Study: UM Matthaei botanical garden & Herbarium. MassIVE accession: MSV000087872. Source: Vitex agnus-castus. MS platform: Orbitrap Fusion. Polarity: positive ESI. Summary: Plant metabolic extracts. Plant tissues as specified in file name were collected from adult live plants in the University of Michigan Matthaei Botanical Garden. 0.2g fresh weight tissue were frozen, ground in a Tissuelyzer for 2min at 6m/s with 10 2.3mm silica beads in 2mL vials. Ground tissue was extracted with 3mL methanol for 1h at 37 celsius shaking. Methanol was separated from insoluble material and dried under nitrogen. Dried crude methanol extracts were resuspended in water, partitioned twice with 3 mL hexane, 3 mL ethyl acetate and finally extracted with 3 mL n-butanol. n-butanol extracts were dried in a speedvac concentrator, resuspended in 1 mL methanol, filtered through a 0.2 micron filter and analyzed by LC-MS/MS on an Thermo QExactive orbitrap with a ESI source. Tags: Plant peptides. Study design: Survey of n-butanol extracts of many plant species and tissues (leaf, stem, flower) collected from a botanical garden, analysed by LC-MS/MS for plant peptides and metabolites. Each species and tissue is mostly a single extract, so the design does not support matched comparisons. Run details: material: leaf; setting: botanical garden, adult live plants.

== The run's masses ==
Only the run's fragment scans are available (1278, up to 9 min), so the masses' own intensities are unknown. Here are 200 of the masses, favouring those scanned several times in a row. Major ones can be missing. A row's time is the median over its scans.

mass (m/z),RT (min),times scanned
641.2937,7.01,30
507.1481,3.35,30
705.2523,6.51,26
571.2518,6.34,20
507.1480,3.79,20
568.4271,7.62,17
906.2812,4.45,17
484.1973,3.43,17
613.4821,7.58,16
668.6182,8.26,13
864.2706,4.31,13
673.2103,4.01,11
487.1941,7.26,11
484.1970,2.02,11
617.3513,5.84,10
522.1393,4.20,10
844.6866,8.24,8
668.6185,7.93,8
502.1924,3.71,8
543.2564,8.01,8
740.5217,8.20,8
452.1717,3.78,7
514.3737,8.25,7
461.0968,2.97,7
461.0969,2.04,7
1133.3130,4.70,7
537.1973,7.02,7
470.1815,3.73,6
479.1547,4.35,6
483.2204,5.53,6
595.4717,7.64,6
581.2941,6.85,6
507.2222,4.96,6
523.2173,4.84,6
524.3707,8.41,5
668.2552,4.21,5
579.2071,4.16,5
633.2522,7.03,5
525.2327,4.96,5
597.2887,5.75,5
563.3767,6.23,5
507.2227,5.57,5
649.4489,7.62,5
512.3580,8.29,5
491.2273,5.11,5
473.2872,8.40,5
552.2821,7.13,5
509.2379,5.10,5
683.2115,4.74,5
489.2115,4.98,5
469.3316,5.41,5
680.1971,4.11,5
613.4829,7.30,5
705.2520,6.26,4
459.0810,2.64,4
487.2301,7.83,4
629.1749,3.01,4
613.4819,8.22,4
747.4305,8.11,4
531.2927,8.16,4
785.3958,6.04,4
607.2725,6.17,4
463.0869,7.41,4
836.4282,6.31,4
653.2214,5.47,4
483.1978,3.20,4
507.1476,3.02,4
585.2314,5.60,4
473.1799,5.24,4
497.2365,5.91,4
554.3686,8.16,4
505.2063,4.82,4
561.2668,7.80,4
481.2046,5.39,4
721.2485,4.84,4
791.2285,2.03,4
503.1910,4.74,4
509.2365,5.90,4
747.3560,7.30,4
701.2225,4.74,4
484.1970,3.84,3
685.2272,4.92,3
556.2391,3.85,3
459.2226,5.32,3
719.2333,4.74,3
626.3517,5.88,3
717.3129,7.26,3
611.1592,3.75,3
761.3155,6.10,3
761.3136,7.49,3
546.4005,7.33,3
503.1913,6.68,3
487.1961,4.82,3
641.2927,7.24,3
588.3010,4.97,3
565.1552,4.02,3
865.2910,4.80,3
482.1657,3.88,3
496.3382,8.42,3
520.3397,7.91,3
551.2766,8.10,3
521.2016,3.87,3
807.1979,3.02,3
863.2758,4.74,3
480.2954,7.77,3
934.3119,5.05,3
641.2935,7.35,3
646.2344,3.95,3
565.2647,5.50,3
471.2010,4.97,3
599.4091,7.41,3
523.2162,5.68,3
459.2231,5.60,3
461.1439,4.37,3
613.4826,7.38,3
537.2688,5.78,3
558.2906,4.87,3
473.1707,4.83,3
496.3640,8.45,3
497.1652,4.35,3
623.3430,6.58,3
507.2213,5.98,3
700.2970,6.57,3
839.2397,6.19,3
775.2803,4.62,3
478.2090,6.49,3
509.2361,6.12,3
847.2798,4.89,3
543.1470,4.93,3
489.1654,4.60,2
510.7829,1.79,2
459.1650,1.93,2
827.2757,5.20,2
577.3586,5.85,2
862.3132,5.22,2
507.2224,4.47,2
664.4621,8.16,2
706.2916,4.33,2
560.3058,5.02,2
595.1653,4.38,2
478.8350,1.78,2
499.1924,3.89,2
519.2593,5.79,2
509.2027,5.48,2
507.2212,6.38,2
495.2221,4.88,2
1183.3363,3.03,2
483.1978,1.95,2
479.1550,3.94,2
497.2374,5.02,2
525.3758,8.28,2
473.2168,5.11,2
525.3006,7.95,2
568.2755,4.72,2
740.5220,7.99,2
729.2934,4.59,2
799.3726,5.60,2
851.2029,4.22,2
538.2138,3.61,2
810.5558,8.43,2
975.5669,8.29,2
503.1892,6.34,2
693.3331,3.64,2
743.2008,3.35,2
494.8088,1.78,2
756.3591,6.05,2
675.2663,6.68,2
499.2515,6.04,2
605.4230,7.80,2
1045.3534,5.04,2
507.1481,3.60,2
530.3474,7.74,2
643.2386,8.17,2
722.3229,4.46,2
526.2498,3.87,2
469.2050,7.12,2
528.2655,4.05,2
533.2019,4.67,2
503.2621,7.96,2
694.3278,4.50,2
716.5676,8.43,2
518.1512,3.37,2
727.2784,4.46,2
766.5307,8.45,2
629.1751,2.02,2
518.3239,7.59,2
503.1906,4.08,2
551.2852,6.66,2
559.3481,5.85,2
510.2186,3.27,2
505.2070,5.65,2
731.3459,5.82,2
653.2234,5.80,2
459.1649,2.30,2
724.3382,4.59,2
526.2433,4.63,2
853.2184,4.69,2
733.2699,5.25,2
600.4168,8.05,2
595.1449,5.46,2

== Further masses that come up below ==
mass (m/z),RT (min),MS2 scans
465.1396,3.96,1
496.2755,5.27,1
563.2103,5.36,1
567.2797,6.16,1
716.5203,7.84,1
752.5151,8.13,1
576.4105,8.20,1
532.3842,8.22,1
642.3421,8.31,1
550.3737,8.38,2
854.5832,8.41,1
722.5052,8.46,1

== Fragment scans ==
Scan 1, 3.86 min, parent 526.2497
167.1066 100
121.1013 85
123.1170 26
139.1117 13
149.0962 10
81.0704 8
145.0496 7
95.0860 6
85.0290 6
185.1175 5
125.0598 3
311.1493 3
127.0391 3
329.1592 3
[M+NH4]+ of C22H36O13; a weak lead is CC(=CCOC1OC(CO)C(O)C(O)C1O)CCC=C(C)C(=O)OC1OC(CO)C(O)C(O)C1O or something close to it. Confidence 0.51.
Peak assignments: 81.0704: C6H9+; 85.0290: C4H5O2+; 95.0860: C7H11+; 121.1013: C9H13+; 123.1170: C9H15+; 139.1117: C9H15O+; 145.0496: C6H9O4+; 149.0962: C10H13O+; 167.1066: C10H15O2+; 185.1175: C10H17O3+
Candidates for C22H36O13 [M+NH4]+, with the chance of each: CC(=CCOC1OC(CO)C(O)C(O)C1O)CCC=C(C)C(=O)OC1OC(CO)C(O)C(O)C1O 20%; 6-O-Oleuropeoylsucrose, CC(C)(O)C1CC=C(C(=O)OCC2OC(OC3(CO)OC(CO)C(O)C3O)C(O)C(O)C2O)CC1 3%; other 77%

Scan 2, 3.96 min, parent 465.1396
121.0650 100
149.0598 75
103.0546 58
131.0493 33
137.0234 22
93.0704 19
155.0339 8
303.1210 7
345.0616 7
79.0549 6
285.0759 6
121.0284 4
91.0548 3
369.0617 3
[M+H-H2O]+ of C22H26O12; a weak lead is O=C(OCC1=CC(O)C2C=COC(OC3OC(CO)C(O)C(O)C3O)C12)c1ccc(O)c(O)c1 or something close to it. Confidence 0.51.
Peak assignments: 79.0549: C6H7+; 93.0704: C7H9+; 103.0546: C8H7+; 121.0650: C8H9O+; 131.0493: C9H7O+; 137.0234: C7H5O3+; 149.0598: C9H9O2+; 155.0339: C7H7O4+; 285.0759: C16H13O5+; 345.0616: C17H13O8+
Candidates for C22H26O12 [M+H-H2O]+, with the chance of each: O=C(OCC1=CC(O)C2C=COC(OC3OC(CO)C(O)C(O)C3O)C12)c1ccc(O)c(O)c1 19%; O=C(OCC1=CC2C(OC3OC(CO)C(O)C(O)C3O)OC=CC2C1O)c1ccc(O)c(O)c1 (in silico) 4%; other 77%

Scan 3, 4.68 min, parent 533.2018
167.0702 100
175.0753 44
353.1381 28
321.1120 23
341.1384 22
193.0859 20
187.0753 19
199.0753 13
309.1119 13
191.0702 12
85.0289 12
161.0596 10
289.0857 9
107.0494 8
[M+H-H2O]+ of C27H34O12; a weak lead is COc1cc(C2Oc3c(OC)cc(C=CCO)cc3C2COC2OC(CO)C(O)C(O)C2O)cc(OC)c1O or something close to it. Confidence 0.52.
Peak assignments: 85.0289: C4H5O2+; 107.0494: C7H7O+; 161.0596: C10H9O2+; 167.0702: C9H11O3+; 175.0753: C11H11O2+; 187.0753: C12H11O2+; 191.0702: C11H11O3+; 193.0859: C11H13O3+; 199.0753: C13H11O2+; 289.0857: C19H13O3+; 309.1119: C19H17O4+; 321.1120: C20H17O4+; 341.1384: C20H21O5+; 353.1381: C21H21O5+

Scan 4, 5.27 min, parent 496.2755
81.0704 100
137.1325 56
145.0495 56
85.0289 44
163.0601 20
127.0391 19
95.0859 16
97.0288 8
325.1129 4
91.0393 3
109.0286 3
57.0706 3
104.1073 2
[M+NH4]+ of C22H38O11; a weak lead is Jasminoside N, CC(C)=CCCC(C)=CCOC1OC(COC2OC(CO)C(O)C(O)C2O)C(O)C(O)C1O or something close to it. Confidence 0.51.
Peak assignments: 81.0704: C6H9+; 85.0289: C4H5O2+; 95.0859: C7H11+; 97.0288: C5H5O2+; 127.0391: C6H7O3+; 137.1325: C10H17+; 145.0495: C6H9O4+; 163.0601: C6H11O5+; 325.1129: C12H21O10+
Candidates for C22H38O11 [M+NH4]+, with the chance of each: Jasminoside N, CC(C)=CCCC(C)=CCOC1OC(COC2OC(CO)C(O)C(O)C2O)C(O)C(O)C1O 12%; C=CC(C)(CCC=C(C)C)OC1OC(CO)C(OC2OC(CO)C(O)C(O)C2O)C(O)C1O 9%; CC(C)=CCCC(C)=CCOC1OC(CO)C(OC2OC(CO)C(O)C(O)C2O)C(O)C1O 6%; C=CC(C)(CCC=C(C)C)OC1OC(COC2OC(CO)C(O)C(O)C2O)C(O)C(O)C1O (in silico) 3%; other 70%

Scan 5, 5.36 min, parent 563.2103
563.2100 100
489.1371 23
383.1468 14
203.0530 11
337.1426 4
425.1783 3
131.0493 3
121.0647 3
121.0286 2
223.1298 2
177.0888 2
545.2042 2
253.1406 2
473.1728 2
[M+Na]+ of C26H36O12; a weak lead is CCCCOC1CC2C(O)C=C(COC(=O)c3ccc(O)cc3)C2C(OC2OC(CO)C(O)C(O)C2O)O1 or something close to it. Confidence 0.69. Class: Prenol lipids.
Peak assignments: 121.0286: C7H5O2+; 121.0647: C8H9O+; 131.0493: C9H7O+; 177.0888: C9H14NaO2+; 203.0530: C6H12NaO6+; 223.1298: C11H20NaO3+; 253.1406: C12H22NaO4+; 337.1426: C19H22NaO4+; 383.1468: C20H24NaO6+; 425.1783: C19H30NaO9+; 489.1371: C22H26NaO11+; 563.2100: C26H36NaO12+ (precursor)

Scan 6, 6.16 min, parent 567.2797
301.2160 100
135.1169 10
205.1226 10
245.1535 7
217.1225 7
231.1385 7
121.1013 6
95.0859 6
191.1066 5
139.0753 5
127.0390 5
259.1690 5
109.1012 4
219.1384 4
C29H42O11, [M+H]+: C=C1CCC2C(C)(COC3OC(COC(=O)CC(=O)O)C(O)C(O)C3O)CCCC2(C)C1CCC1=CCOC1=O or an isomer (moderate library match). Belongs to Lipids and lipid-like molecules > Prenol lipids.
Peak assignments: 95.0859: C7H11+; 109.1012: C8H13+; 121.1013: C9H13+; 127.0390: C6H7O3+; 135.1169: C10H15+; 139.0753: C8H11O2+; 191.1066: C12H15O2+; 205.1226: C13H17O2+; 217.1225: C14H17O2+; 219.1384: C14H19O2+; 231.1385: C15H19O2+; 245.1535: C16H21O2+; 301.2160: C20H29O2+

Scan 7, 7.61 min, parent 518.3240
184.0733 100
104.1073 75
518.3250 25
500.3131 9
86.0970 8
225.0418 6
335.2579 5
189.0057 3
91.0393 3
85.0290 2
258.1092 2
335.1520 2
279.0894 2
Level 3: LPC 18:3 | C26H48NO7P | [M+H]+.
Peak assignments: 86.0970: C5H12N+; 104.1073: C5H14NO+; 184.0733: C5H15NO4P+; 335.2579: C21H35O3+; 500.3131: C26H47NO6P+; 518.3250: C26H49NO7P+ (precursor)

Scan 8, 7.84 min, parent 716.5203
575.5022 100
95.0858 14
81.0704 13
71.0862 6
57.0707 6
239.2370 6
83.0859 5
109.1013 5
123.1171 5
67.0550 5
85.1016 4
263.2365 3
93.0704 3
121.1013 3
Level 3: PE 34:2 | C39H74NO8P | [M+H]+.
Peak assignments: 57.0707: C4H9+; 67.0550: C5H7+; 71.0862: C5H11+; 81.0704: C6H9+; 83.0859: C6H11+; 95.0858: C7H11+; 109.1013: C8H13+; 123.1171: C9H15+; 239.2370: C16H31O+; 575.5022: C37H67O4+

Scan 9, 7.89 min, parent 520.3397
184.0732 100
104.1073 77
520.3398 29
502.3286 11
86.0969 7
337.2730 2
[M+H]+ of LPC 18:2, C26H50NO7P (rule-based lipid annotation). The chain is known only by its carbons and double bonds.
Peak assignments: 86.0969: C5H12N+; 104.1073: C5H14NO+; 184.0732: C5H15NO4P+; 502.3286: C26H49NO6P+; 520.3398: C26H51NO7P+ (precursor)

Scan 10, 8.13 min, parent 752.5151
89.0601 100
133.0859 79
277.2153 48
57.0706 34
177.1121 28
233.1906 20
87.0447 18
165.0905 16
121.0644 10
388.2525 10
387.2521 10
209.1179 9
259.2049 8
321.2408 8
[M+NH4]+ of C38H70O13, probably CC(C)(C)CC(C)(C)c1ccc(OCCOCCOCCOCCOCCOCCOCCOCCOCCOCCOCCOCCO)cc1. Confidence 0.73. Class: Benzene and substituted derivatives.
Peak assignments: 57.0706: C4H9+ from *C(C)(C)C; 87.0447: C4H7O2+; 89.0601: C4H9O2+ from *CCOCCO; 121.0644: C8H9O+; 133.0859: C6H13O3+ from *CCOCCOCCO; 165.0905: C10H13O2+; 177.1121: C8H17O4+ from *CCOCCOCCOCCO; 209.1179: C12H17O3+; 233.1906: C16H25O+ from *CCOc1ccc(C(C)(C)CC(C)(C)C)cc1; 259.2049: C18H27O+; 277.2153: C18H29O2+ from *CCOCCOc1ccc(C(C)(C)CC(C)(C)C)cc1; 387.2521: C24H35O4+
Candidates for C38H70O13 [M+NH4]+, with the chance of each: CC(C)(C)CC(C)(C)c1ccc(OCCOCCOCCOCCOCCOCCOCCOCCOCCOCCOCCOCCO)cc1 73%; CCCCCCCCc1ccc(OCCOCCOCCOCCOCCOCCOCCOCCOCCOCCOCCOCCO)cc1 4%; other 23%

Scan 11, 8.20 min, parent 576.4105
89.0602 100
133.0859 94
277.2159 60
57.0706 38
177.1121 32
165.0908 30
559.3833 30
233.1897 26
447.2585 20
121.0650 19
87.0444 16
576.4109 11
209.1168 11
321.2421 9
[M+NH4]+ of C30H54O9; best candidate, uncertain: Anapoe-X-114, CC(C)(C)CC(C)(C)c1ccc(OCCOCCOCCOCCOCCOCCOCCOCCO)cc1. Confidence 0.54.
Peak assignments: 57.0706: C4H9+; 87.0444: C4H7O2+; 89.0602: C4H9O2+; 121.0650: C8H9O+; 133.0859: C6H13O3+; 165.0908: C10H13O2+; 177.1121: C8H17O4+; 209.1168: C12H17O3+; 233.1897: C16H25O+; 277.2159: C18H29O2+; 447.2585: C22H39O9+; 559.3833: C30H55O9+; 576.4109: C30H58NO9+ (precursor)
Candidates for C30H54O9 [M+NH4]+, with the chance of each: Anapoe-X-114, CC(C)(C)CC(C)(C)c1ccc(OCCOCCOCCOCCOCCOCCOCCOCCO)cc1 54%; CCCCCCCCc1ccc(OCCOCCOCCOCCOCCOCCOCCOCCO)cc1 11%; other 35%

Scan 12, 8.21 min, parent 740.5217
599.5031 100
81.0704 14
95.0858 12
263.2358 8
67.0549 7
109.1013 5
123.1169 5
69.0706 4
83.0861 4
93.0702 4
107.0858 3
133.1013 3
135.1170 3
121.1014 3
[M+H]+ of PE 36:4, C41H74NO8P (rule-based lipid annotation).
Peak assignments: 67.0549: C5H7+; 69.0706: C5H9+; 81.0704: C6H9+; 95.0858: C7H11+; 109.1013: C8H13+; 123.1169: C9H15+; 599.5031: C39H67O4+

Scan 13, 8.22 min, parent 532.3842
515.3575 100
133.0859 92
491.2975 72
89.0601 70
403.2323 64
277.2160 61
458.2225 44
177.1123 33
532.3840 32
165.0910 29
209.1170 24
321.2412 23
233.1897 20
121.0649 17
[M+NH4]+ of C28H50O8, probably CC(C)(C)CC(C)(C)c1ccc(OCCOCCOCCOCCOCCOCCOCCO)cc1. Confidence 0.76.
Peak assignments: 121.0649: C8H9O+; 165.0910: C10H13O2+; 209.1170: C12H17O3+; 233.1897: C16H25O+ from *CCOc1ccc(C(C)(C)CC(C)(C)C)cc1; 277.2160: C18H29O2+ from *CCOCCOc1ccc(C(C)(C)CC(C)(C)C)cc1; 403.2323: C20H35O8+ from *c1ccc(OCCOCCOCCOCCOCCOCCOCCO)cc1; 515.3575: C28H51O8+; 532.3840: C28H54NO8+ (precursor)
Candidates for C28H50O8 [M+NH4]+, with the chance of each: CC(C)(C)CC(C)(C)c1ccc(OCCOCCOCCOCCOCCOCCOCCO)cc1 76%; other 24%

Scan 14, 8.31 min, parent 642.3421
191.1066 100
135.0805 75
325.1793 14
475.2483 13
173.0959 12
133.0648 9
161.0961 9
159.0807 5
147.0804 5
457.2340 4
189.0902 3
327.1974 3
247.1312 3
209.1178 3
[M+NH4]+ of C39H44O7; best candidate, uncertain: CC(C)(c1ccc(OCC(O)COc2ccc(C(C)(C)c3ccc(OCC4CO4)cc3)cc2)cc1)c1ccc(OCC2CO2)cc1. Confidence 0.69. Class: Benzene and substituted derivatives.
Peak assignments: 133.0648: C9H9O+; 135.0805: C9H11O+; 147.0804: C10H11O+; 159.0807: C11H11O+; 161.0961: C11H13O+; 173.0959: C12H13O+; 191.1066: C12H15O2+; 325.1793: C21H25O3+; 475.2483: C30H35O5+
Candidates for C39H44O7 [M+NH4]+, with the chance of each: CC(C)(c1ccc(OCC(O)COc2ccc(C(C)(C)c3ccc(OCC4CO4)cc3)cc2)cc1)c1ccc(OCC2CO2)cc1 69%; other 31%

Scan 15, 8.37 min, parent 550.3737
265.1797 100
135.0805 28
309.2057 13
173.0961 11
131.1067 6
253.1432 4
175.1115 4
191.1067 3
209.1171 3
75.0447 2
[M+NH4]+ of C31H48O7; best candidate, uncertain: CCCCOCCOCC(O)COc1ccc(C(C)(C)c2ccc(OCC(O)COCCCC)cc2)cc1. Confidence 0.65. Class: Benzene and substituted derivatives.
Peak assignments: 131.1067: C7H15O2+; 135.0805: C9H11O+; 173.0961: C12H13O+; 253.1432: C14H21O4+; 265.1797: C16H25O3+; 309.2057: C18H29O4+
Candidates for C31H48O7 [M+NH4]+, with the chance of each: CCCCOCCOCC(O)COc1ccc(C(C)(C)c2ccc(OCC(O)COCCCC)cc2)cc1 65%; CC(C)COCCOCC(O)COc1ccc(C(C)(C)c2ccc(OCC(O)COCC(C)C)cc2)cc1 (in silico) 3%; other 32%

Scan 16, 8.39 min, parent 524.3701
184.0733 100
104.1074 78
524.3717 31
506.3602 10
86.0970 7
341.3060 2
Fragments are those of a lysophosphatidylcholine. Mass fits LPC 18:0, C26H54NO7P, as [M+H]+.
Peak assignments: 86.0970: C5H12N+; 104.1074: C5H14NO+; 184.0733: C5H15NO4P+; 506.3602: C26H53NO6P+; 524.3717: C26H55NO7P+ (precursor)

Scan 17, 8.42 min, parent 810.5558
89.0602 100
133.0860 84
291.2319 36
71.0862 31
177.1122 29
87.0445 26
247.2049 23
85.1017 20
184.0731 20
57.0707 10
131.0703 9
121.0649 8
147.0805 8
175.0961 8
[M+NH4]+ of C41H76O14; a weak lead is CCCCCCCCCc1ccc(OCCOCCOCCOCCOCCOCCOCCOCCOCCOCCOCCOCCOCCO)cc1 or something close to it. Confidence 0.52.
Peak assignments: 57.0707: C4H9+; 71.0862: C5H11+; 85.1017: C6H13+; 87.0445: C4H7O2+; 89.0602: C4H9O2+; 121.0649: C8H9O+; 131.0703: C6H11O3+; 133.0860: C6H13O3+; 147.0805: C10H11O+; 175.0961: C8H15O4+; 177.1122: C8H17O4+; 247.2049: C17H27O+; 291.2319: C19H31O2+
Candidates for C41H76O14 [M+NH4]+, with the chance of each: CCCCCCCCCc1ccc(OCCOCCOCCOCCOCCOCCOCCOCCOCCOCCOCCOCCOCCO)cc1 23%; CCCCCCC(C)(C)c1ccc(OCCOCCOCCOCCOCCOCCOCCOCCOCCOCCOCCOCCOCCO)cc1 5%; CCC(C)CCC(CC)c1ccc(OCCOCCOCCOCCOCCOCCOCCOCCOCCOCCOCCOCCOCCO)cc1 5%; CCCCCC(C)(CC)c1ccc(OCCOCCOCCOCCOCCOCCOCCOCCOCCOCCOCCOCCOCCO)cc1 3%; other 64%

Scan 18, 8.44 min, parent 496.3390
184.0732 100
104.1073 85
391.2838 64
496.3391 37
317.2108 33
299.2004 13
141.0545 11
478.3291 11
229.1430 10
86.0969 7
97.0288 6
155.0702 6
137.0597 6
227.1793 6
[M+H]+ of LPC 16:0, C24H50NO7P (rule-based lipid annotation).
Peak assignments: 86.0969: C5H12N+; 97.0288: C5H5O2+; 104.1073: C5H14NO+; 137.0597: C8H9O2+; 141.0545: C7H9O3+; 155.0702: C8H11O3+; 184.0732: C5H15NO4P+; 227.1793: C17H23+; 229.1430: C12H21O4+; 391.2838: C24H39O4+; 478.3291: C24H49NO6P+; 496.3391: C24H51NO7P+ (precursor)

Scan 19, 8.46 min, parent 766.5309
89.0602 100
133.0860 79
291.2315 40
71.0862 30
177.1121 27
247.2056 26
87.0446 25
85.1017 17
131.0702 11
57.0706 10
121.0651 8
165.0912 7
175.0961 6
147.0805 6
[M+NH4]+ of C39H72O13; a weak lead is CCCCCCCCCc1ccc(OCCOCCOCCOCCOCCOCCOCCOCCOCCOCCOCCOCCO)cc1 or something close to it. Confidence 0.52.
Peak assignments: 57.0706: C4H9+; 71.0862: C5H11+; 85.1017: C6H13+; 87.0446: C4H7O2+; 89.0602: C4H9O2+; 121.0651: C8H9O+; 131.0702: C6H11O3+; 133.0860: C6H13O3+; 147.0805: C10H11O+; 165.0912: C10H13O2+; 175.0961: C8H15O4+; 177.1121: C8H17O4+; 247.2056: C17H27O+; 291.2315: C19H31O2+
Candidates for C39H72O13 [M+NH4]+, with the chance of each: CCCCCCCCCc1ccc(OCCOCCOCCOCCOCCOCCOCCOCCOCCOCCOCCOCCO)cc1 33%; CCCCCCC(C)(C)c1ccc(OCCOCCOCCOCCOCCOCCOCCOCCOCCOCCOCCOCCO)cc1 4%; other 63%

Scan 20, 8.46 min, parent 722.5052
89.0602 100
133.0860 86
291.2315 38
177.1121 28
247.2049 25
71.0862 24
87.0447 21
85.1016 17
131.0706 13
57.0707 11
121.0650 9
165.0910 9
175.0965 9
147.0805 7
[M+NH4]+ of C37H68O12; a weak lead is CCCCCCCCCc1ccc(OCCOCCOCCOCCOCCOCCOCCOCCOCCOCCOCCO)cc1 or something close to it. Confidence 0.52. Class: Phenol ethers.
Peak assignments: 57.0707: C4H9+; 71.0862: C5H11+; 85.1016: C6H13+; 87.0447: C4H7O2+; 89.0602: C4H9O2+; 121.0650: C8H9O+; 131.0706: C6H11O3+; 133.0860: C6H13O3+; 147.0805: C10H11O+; 165.0910: C10H13O2+; 175.0965: C8H15O4+; 177.1121: C8H17O4+; 247.2049: C17H27O+; 291.2315: C19H31O2+
Candidates for C37H68O12 [M+NH4]+, with the chance of each: CCCCCCCCCc1ccc(OCCOCCOCCOCCOCCOCCOCCOCCOCCOCCOCCO)cc1 37%; CCCCCCC(C)(C)c1ccc(OCCOCCOCCOCCOCCOCCOCCOCCOCCOCCOCCO)cc1 11%; CCC(C)CCC(CC)c1ccc(OCCOCCOCCOCCOCCOCCOCCOCCOCCOCCOCCO)cc1 6%; other 46%

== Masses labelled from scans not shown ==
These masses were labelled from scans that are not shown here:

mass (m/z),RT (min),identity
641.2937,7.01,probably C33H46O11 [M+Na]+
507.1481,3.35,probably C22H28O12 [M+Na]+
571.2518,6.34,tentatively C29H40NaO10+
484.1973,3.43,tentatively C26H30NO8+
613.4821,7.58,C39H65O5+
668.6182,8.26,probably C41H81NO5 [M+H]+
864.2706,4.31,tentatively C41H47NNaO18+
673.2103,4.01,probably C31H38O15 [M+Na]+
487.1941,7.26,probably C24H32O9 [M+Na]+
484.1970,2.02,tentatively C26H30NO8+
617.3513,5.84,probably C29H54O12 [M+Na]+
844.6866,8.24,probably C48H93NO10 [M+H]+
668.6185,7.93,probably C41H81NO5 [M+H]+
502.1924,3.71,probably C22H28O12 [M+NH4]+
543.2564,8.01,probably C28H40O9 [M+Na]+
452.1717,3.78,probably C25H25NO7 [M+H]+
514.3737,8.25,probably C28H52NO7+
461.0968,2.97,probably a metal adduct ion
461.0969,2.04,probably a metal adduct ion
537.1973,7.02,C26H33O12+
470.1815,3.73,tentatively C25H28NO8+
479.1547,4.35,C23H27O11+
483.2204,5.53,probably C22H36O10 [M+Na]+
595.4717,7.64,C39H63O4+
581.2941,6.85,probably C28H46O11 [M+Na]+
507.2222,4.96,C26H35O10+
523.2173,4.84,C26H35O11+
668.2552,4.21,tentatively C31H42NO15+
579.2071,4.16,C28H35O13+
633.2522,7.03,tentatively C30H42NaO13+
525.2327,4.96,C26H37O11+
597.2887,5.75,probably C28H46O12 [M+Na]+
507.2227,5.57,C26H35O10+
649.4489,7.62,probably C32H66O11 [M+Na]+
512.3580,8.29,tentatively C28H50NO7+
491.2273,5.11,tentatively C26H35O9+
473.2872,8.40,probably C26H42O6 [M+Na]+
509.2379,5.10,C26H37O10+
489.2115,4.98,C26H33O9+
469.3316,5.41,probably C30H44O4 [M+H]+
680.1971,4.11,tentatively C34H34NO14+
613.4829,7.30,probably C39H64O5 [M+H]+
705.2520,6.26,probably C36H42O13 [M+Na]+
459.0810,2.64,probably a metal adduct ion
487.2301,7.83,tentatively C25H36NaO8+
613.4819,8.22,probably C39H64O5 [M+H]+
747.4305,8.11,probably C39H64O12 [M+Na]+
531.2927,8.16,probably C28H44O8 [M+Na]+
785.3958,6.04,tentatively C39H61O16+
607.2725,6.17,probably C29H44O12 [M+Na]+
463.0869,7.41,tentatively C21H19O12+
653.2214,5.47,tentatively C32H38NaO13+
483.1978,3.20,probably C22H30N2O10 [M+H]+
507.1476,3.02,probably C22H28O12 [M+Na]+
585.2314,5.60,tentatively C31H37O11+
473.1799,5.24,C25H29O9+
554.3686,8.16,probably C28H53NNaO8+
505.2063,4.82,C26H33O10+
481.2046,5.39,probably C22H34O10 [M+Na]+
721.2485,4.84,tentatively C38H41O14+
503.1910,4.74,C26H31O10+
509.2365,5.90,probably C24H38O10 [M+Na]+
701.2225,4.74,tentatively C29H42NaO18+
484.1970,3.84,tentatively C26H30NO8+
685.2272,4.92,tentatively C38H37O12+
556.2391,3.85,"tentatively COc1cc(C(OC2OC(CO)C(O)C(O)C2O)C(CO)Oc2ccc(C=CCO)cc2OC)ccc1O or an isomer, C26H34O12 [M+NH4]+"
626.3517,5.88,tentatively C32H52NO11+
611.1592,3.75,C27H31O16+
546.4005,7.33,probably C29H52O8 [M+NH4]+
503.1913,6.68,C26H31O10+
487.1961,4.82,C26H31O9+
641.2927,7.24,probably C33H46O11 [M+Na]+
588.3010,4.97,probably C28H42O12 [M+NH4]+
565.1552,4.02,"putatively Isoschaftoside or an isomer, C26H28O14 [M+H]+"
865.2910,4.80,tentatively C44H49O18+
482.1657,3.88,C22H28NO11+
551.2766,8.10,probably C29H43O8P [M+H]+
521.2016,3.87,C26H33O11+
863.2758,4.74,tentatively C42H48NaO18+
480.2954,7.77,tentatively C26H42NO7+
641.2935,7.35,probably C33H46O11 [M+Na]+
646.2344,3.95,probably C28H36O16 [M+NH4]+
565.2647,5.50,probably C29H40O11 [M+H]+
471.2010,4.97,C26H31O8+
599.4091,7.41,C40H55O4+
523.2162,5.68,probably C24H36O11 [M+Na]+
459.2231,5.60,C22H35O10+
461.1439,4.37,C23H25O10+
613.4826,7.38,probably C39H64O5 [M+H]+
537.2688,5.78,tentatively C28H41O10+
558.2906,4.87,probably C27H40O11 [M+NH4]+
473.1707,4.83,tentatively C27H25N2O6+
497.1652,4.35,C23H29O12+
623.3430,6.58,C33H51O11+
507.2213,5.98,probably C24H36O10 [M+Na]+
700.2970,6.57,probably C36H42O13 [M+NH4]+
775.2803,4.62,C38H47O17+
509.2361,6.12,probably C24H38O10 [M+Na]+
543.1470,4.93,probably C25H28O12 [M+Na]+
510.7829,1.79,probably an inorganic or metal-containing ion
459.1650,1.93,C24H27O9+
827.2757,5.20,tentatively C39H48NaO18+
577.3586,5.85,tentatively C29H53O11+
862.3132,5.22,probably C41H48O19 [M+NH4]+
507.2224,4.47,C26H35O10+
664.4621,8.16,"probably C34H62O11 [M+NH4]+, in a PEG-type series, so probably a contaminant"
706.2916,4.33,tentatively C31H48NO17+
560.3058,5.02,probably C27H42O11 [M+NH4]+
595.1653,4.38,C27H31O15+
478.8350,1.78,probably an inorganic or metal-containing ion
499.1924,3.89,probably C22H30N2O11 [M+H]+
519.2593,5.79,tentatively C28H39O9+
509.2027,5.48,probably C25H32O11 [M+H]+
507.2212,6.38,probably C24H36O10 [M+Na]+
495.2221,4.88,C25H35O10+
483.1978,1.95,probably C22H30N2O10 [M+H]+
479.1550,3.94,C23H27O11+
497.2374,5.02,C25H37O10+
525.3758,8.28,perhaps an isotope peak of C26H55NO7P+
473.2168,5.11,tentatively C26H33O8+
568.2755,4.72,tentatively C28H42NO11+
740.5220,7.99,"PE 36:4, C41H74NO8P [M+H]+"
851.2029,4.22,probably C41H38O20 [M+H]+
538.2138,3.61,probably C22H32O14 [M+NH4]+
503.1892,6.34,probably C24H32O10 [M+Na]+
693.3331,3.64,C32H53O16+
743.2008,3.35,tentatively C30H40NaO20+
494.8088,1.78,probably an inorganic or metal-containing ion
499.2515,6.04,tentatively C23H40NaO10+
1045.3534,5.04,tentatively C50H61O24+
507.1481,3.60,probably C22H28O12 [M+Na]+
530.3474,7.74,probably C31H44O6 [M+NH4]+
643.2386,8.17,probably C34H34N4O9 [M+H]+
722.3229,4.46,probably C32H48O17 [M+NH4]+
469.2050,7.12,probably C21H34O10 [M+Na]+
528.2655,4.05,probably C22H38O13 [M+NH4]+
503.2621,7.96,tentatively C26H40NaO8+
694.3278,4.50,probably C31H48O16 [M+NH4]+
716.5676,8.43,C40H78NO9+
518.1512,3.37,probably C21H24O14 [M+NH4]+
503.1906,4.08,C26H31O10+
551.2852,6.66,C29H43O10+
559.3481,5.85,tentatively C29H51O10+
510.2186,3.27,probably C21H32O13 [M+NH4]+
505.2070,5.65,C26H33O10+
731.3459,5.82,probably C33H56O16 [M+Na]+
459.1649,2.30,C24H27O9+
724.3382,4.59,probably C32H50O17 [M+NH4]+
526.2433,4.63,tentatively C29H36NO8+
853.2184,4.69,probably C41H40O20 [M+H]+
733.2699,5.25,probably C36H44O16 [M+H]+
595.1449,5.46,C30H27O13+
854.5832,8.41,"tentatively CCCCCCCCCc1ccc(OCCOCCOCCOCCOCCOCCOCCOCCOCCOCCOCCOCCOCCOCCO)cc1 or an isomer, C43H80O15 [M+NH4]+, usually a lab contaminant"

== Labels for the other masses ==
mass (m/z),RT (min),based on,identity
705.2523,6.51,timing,probably [M+Na]+ of the molecule that gives 700.2970 (C36H42O13)
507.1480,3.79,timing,probably [M+Na]+ of the molecule that gives 502.1924 (C22H28O12)
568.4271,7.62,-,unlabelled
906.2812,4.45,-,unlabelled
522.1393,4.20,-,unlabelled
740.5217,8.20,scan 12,"PE 36:4, C41H74NO8P [M+H]+"
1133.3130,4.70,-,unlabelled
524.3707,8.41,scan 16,"LPC 18:0, C26H54NO7P [M+H]+"
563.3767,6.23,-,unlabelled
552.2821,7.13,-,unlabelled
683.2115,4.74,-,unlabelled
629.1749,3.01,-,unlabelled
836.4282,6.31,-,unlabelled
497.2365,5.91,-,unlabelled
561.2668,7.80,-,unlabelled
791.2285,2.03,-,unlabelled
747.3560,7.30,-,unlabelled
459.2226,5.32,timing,probably [M+H]+ of the molecule that gives 481.2046 (C22H34O10)
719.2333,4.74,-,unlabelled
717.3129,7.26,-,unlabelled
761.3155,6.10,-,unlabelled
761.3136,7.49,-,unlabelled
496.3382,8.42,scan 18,"LPC 16:0, C24H50NO7P [M+H]+"
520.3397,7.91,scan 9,"LPC 18:2, C26H50NO7P [M+H]+"
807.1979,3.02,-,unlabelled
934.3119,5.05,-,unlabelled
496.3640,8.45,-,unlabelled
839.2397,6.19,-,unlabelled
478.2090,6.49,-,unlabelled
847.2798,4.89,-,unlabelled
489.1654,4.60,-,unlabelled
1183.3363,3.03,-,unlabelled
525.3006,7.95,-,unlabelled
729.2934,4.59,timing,probably [M+Na]+ of the molecule that gives 724.3382 (C32H50O17)
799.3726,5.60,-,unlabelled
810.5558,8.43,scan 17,"tentatively CCCCCCCCCc1ccc(OCCOCCOCCOCCOCCOCCOCCOCCOCCOCCOCCOCCOCCO)cc1 or an isomer, C41H76O14 [M+NH4]+, usually a lab contaminant"
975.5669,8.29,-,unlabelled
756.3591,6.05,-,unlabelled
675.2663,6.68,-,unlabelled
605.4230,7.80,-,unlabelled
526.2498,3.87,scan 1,"tentatively CC(=CCOC1OC(CO)C(O)C(O)C1O)CCC=C(C)C(=O)OC1OC(CO)C(O)C(O)C1O or an isomer, C22H36O13 [M+NH4]+"
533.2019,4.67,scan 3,"tentatively COc1cc(C2Oc3c(OC)cc(C=CCO)cc3C2COC2OC(CO)C(O)C(O)C2O)cc(OC)c1O or an isomer, C27H34O12 [M+H-H2O]+"
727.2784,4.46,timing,probably [M+Na]+ of the molecule that gives 722.3229 (C32H48O17)
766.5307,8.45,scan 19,"tentatively CCCCCCCCCc1ccc(OCCOCCOCCOCCOCCOCCOCCOCCOCCOCCOCCOCCO)cc1 or an isomer, C39H72O13 [M+NH4]+, usually a lab contaminant"
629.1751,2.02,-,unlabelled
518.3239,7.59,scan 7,"LPC 18:3, C26H48NO7P [M+H]+"
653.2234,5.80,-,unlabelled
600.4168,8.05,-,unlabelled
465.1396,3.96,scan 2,"tentatively O=C(OCC1=CC(O)C2C=COC(OC3OC(CO)C(O)C(O)C3O)C12)c1ccc(O)c(O)c1 or an isomer, C22H26O12 [M+H-H2O]+"
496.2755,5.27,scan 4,"tentatively Jasminoside N or an isomer, C22H38O11 [M+NH4]+"
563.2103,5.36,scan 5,"tentatively CCCCOC1CC2C(O)C=C(COC(=O)c3ccc(O)cc3)C2C(OC2OC(CO)C(O)C(O)C2O)O1 or an isomer, C26H36O12 [M+Na]+"
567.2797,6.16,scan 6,"tentatively C=C1CCC2C(C)(COC3OC(COC(=O)CC(=O)O)C(O)C(O)C3O)CCCC2(C)C1CCC1=CCOC1=O or an isomer, C29H42O11 [M+H]+"
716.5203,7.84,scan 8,"PE 34:2, C39H74NO8P [M+H]+"
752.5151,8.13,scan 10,"likely CC(C)(C)CC(C)(C)c1ccc(OCCOCCOCCOCCOCCOCCOCCOCCOCCOCCOCCOCCO)cc1, C38H70O13 [M+NH4]+, usually a lab contaminant"
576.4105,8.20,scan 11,"tentatively Anapoe-X-114, C30H54O9 [M+NH4]+, usually a lab contaminant"
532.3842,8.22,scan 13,"likely CC(C)(C)CC(C)(C)c1ccc(OCCOCCOCCOCCOCCOCCOCCO)cc1, C28H50O8 [M+NH4]+, usually a lab contaminant"
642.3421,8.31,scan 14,"tentatively CC(C)(c1ccc(OCC(O)COc2ccc(C(C)(C)c3ccc(OCC4CO4)cc3)cc2)cc1)c1ccc(OCC2CO2)cc1, C39H44O7 [M+NH4]+, usually a lab contaminant"
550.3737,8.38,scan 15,"tentatively CCCCOCCOCC(O)COc1ccc(C(C)(C)c2ccc(OCC(O)COCCCC)cc2)cc1, C31H48O7 [M+NH4]+, usually a lab contaminant"
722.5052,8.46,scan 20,"tentatively CCCCCCCCCc1ccc(OCCOCCOCCOCCOCCOCCOCCOCCOCCOCCOCCO)cc1 or an isomer, C37H68O12 [M+NH4]+, usually a lab contaminant"

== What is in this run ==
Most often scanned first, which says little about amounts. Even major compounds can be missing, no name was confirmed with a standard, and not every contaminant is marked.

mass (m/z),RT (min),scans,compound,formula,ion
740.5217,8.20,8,PE 36:4,C41H74NO8P,[M+H]+
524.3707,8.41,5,LPC 18:0,C26H54NO7P,[M+H]+
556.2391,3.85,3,tentatively COc1cc(C(OC2OC(CO)C(O)C(O)C2O)C(CO)Oc2ccc(C=CCO)cc2OC)ccc1O or an isomer,C26H34O12,[M+NH4]+
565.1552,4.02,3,putatively Isoschaftoside or an isomer,C26H28O14,[M+H]+
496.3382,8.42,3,LPC 16:0,C24H50NO7P,[M+H]+
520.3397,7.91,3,LPC 18:2,C26H50NO7P,[M+H]+
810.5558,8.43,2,"tentatively CCCCCCCCCc1ccc(OCCOCCOCCOCCOCCOCCOCCOCCOCCOCCOCCOCCOCCO)cc1 or an isomer, usually a lab contaminant",C41H76O14,[M+NH4]+
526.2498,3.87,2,tentatively CC(=CCOC1OC(CO)C(O)C(O)C1O)CCC=C(C)C(=O)OC1OC(CO)C(O)C(O)C1O or an isomer,C22H36O13,[M+NH4]+
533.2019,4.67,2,tentatively COc1cc(C2Oc3c(OC)cc(C=CCO)cc3C2COC2OC(CO)C(O)C(O)C2O)cc(OC)c1O or an isomer,C27H34O12,[M+H-H2O]+
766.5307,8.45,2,"tentatively CCCCCCCCCc1ccc(OCCOCCOCCOCCOCCOCCOCCOCCOCCOCCOCCOCCO)cc1 or an isomer, usually a lab contaminant",C39H72O13,[M+NH4]+
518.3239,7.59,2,LPC 18:3,C26H48NO7P,[M+H]+
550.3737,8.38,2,"tentatively CCCCOCCOCC(O)COc1ccc(C(C)(C)c2ccc(OCC(O)COCCCC)cc2)cc1, usually a lab contaminant",C31H48O7,[M+NH4]+
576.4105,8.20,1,"tentatively Anapoe-X-114, usually a lab contaminant",C30H54O9,[M+NH4]+
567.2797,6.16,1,tentatively C=C1CCC2C(C)(COC3OC(COC(=O)CC(=O)O)C(O)C(O)C3O)CCCC2(C)C1CCC1=CCOC1=O or an isomer,C29H42O11,[M+H]+
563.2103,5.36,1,tentatively CCCCOC1CC2C(O)C=C(COC(=O)c3ccc(O)cc3)C2C(OC2OC(CO)C(O)C(O)C2O)O1 or an isomer,C26H36O12,[M+Na]+
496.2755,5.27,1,tentatively Jasminoside N or an isomer,C22H38O11,[M+NH4]+
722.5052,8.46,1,"tentatively CCCCCCCCCc1ccc(OCCOCCOCCOCCOCCOCCOCCOCCOCCOCCOCCO)cc1 or an isomer, usually a lab contaminant",C37H68O12,[M+NH4]+
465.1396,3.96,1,tentatively O=C(OCC1=CC(O)C2C=COC(OC3OC(CO)C(O)C(O)C3O)C12)c1ccc(O)c(O)c1 or an isomer,C22H26O12,[M+H-H2O]+
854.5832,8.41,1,"tentatively CCCCCCCCCc1ccc(OCCOCCOCCOCCOCCOCCOCCOCCOCCOCCOCCOCCOCCOCCO)cc1 or an isomer, usually a lab contaminant",C43H80O15,[M+NH4]+
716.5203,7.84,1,PE 34:2,C39H74NO8P,[M+H]+
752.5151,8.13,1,"likely CC(C)(C)CC(C)(C)c1ccc(OCCOCCOCCOCCOCCOCCOCCOCCOCCOCCOCCOCCO)cc1, usually a lab contaminant",C38H70O13,[M+NH4]+
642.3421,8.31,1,"tentatively CC(C)(c1ccc(OCC(O)COc2ccc(C(C)(C)c3ccc(OCC4CO4)cc3)cc2)cc1)c1ccc(OCC2CO2)cc1, usually a lab contaminant",C39H44O7,[M+NH4]+
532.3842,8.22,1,"likely CC(C)(C)CC(C)(C)c1ccc(OCCOCCOCCOCCOCCOCCOCCO)cc1, usually a lab contaminant",C28H50O8,[M+NH4]+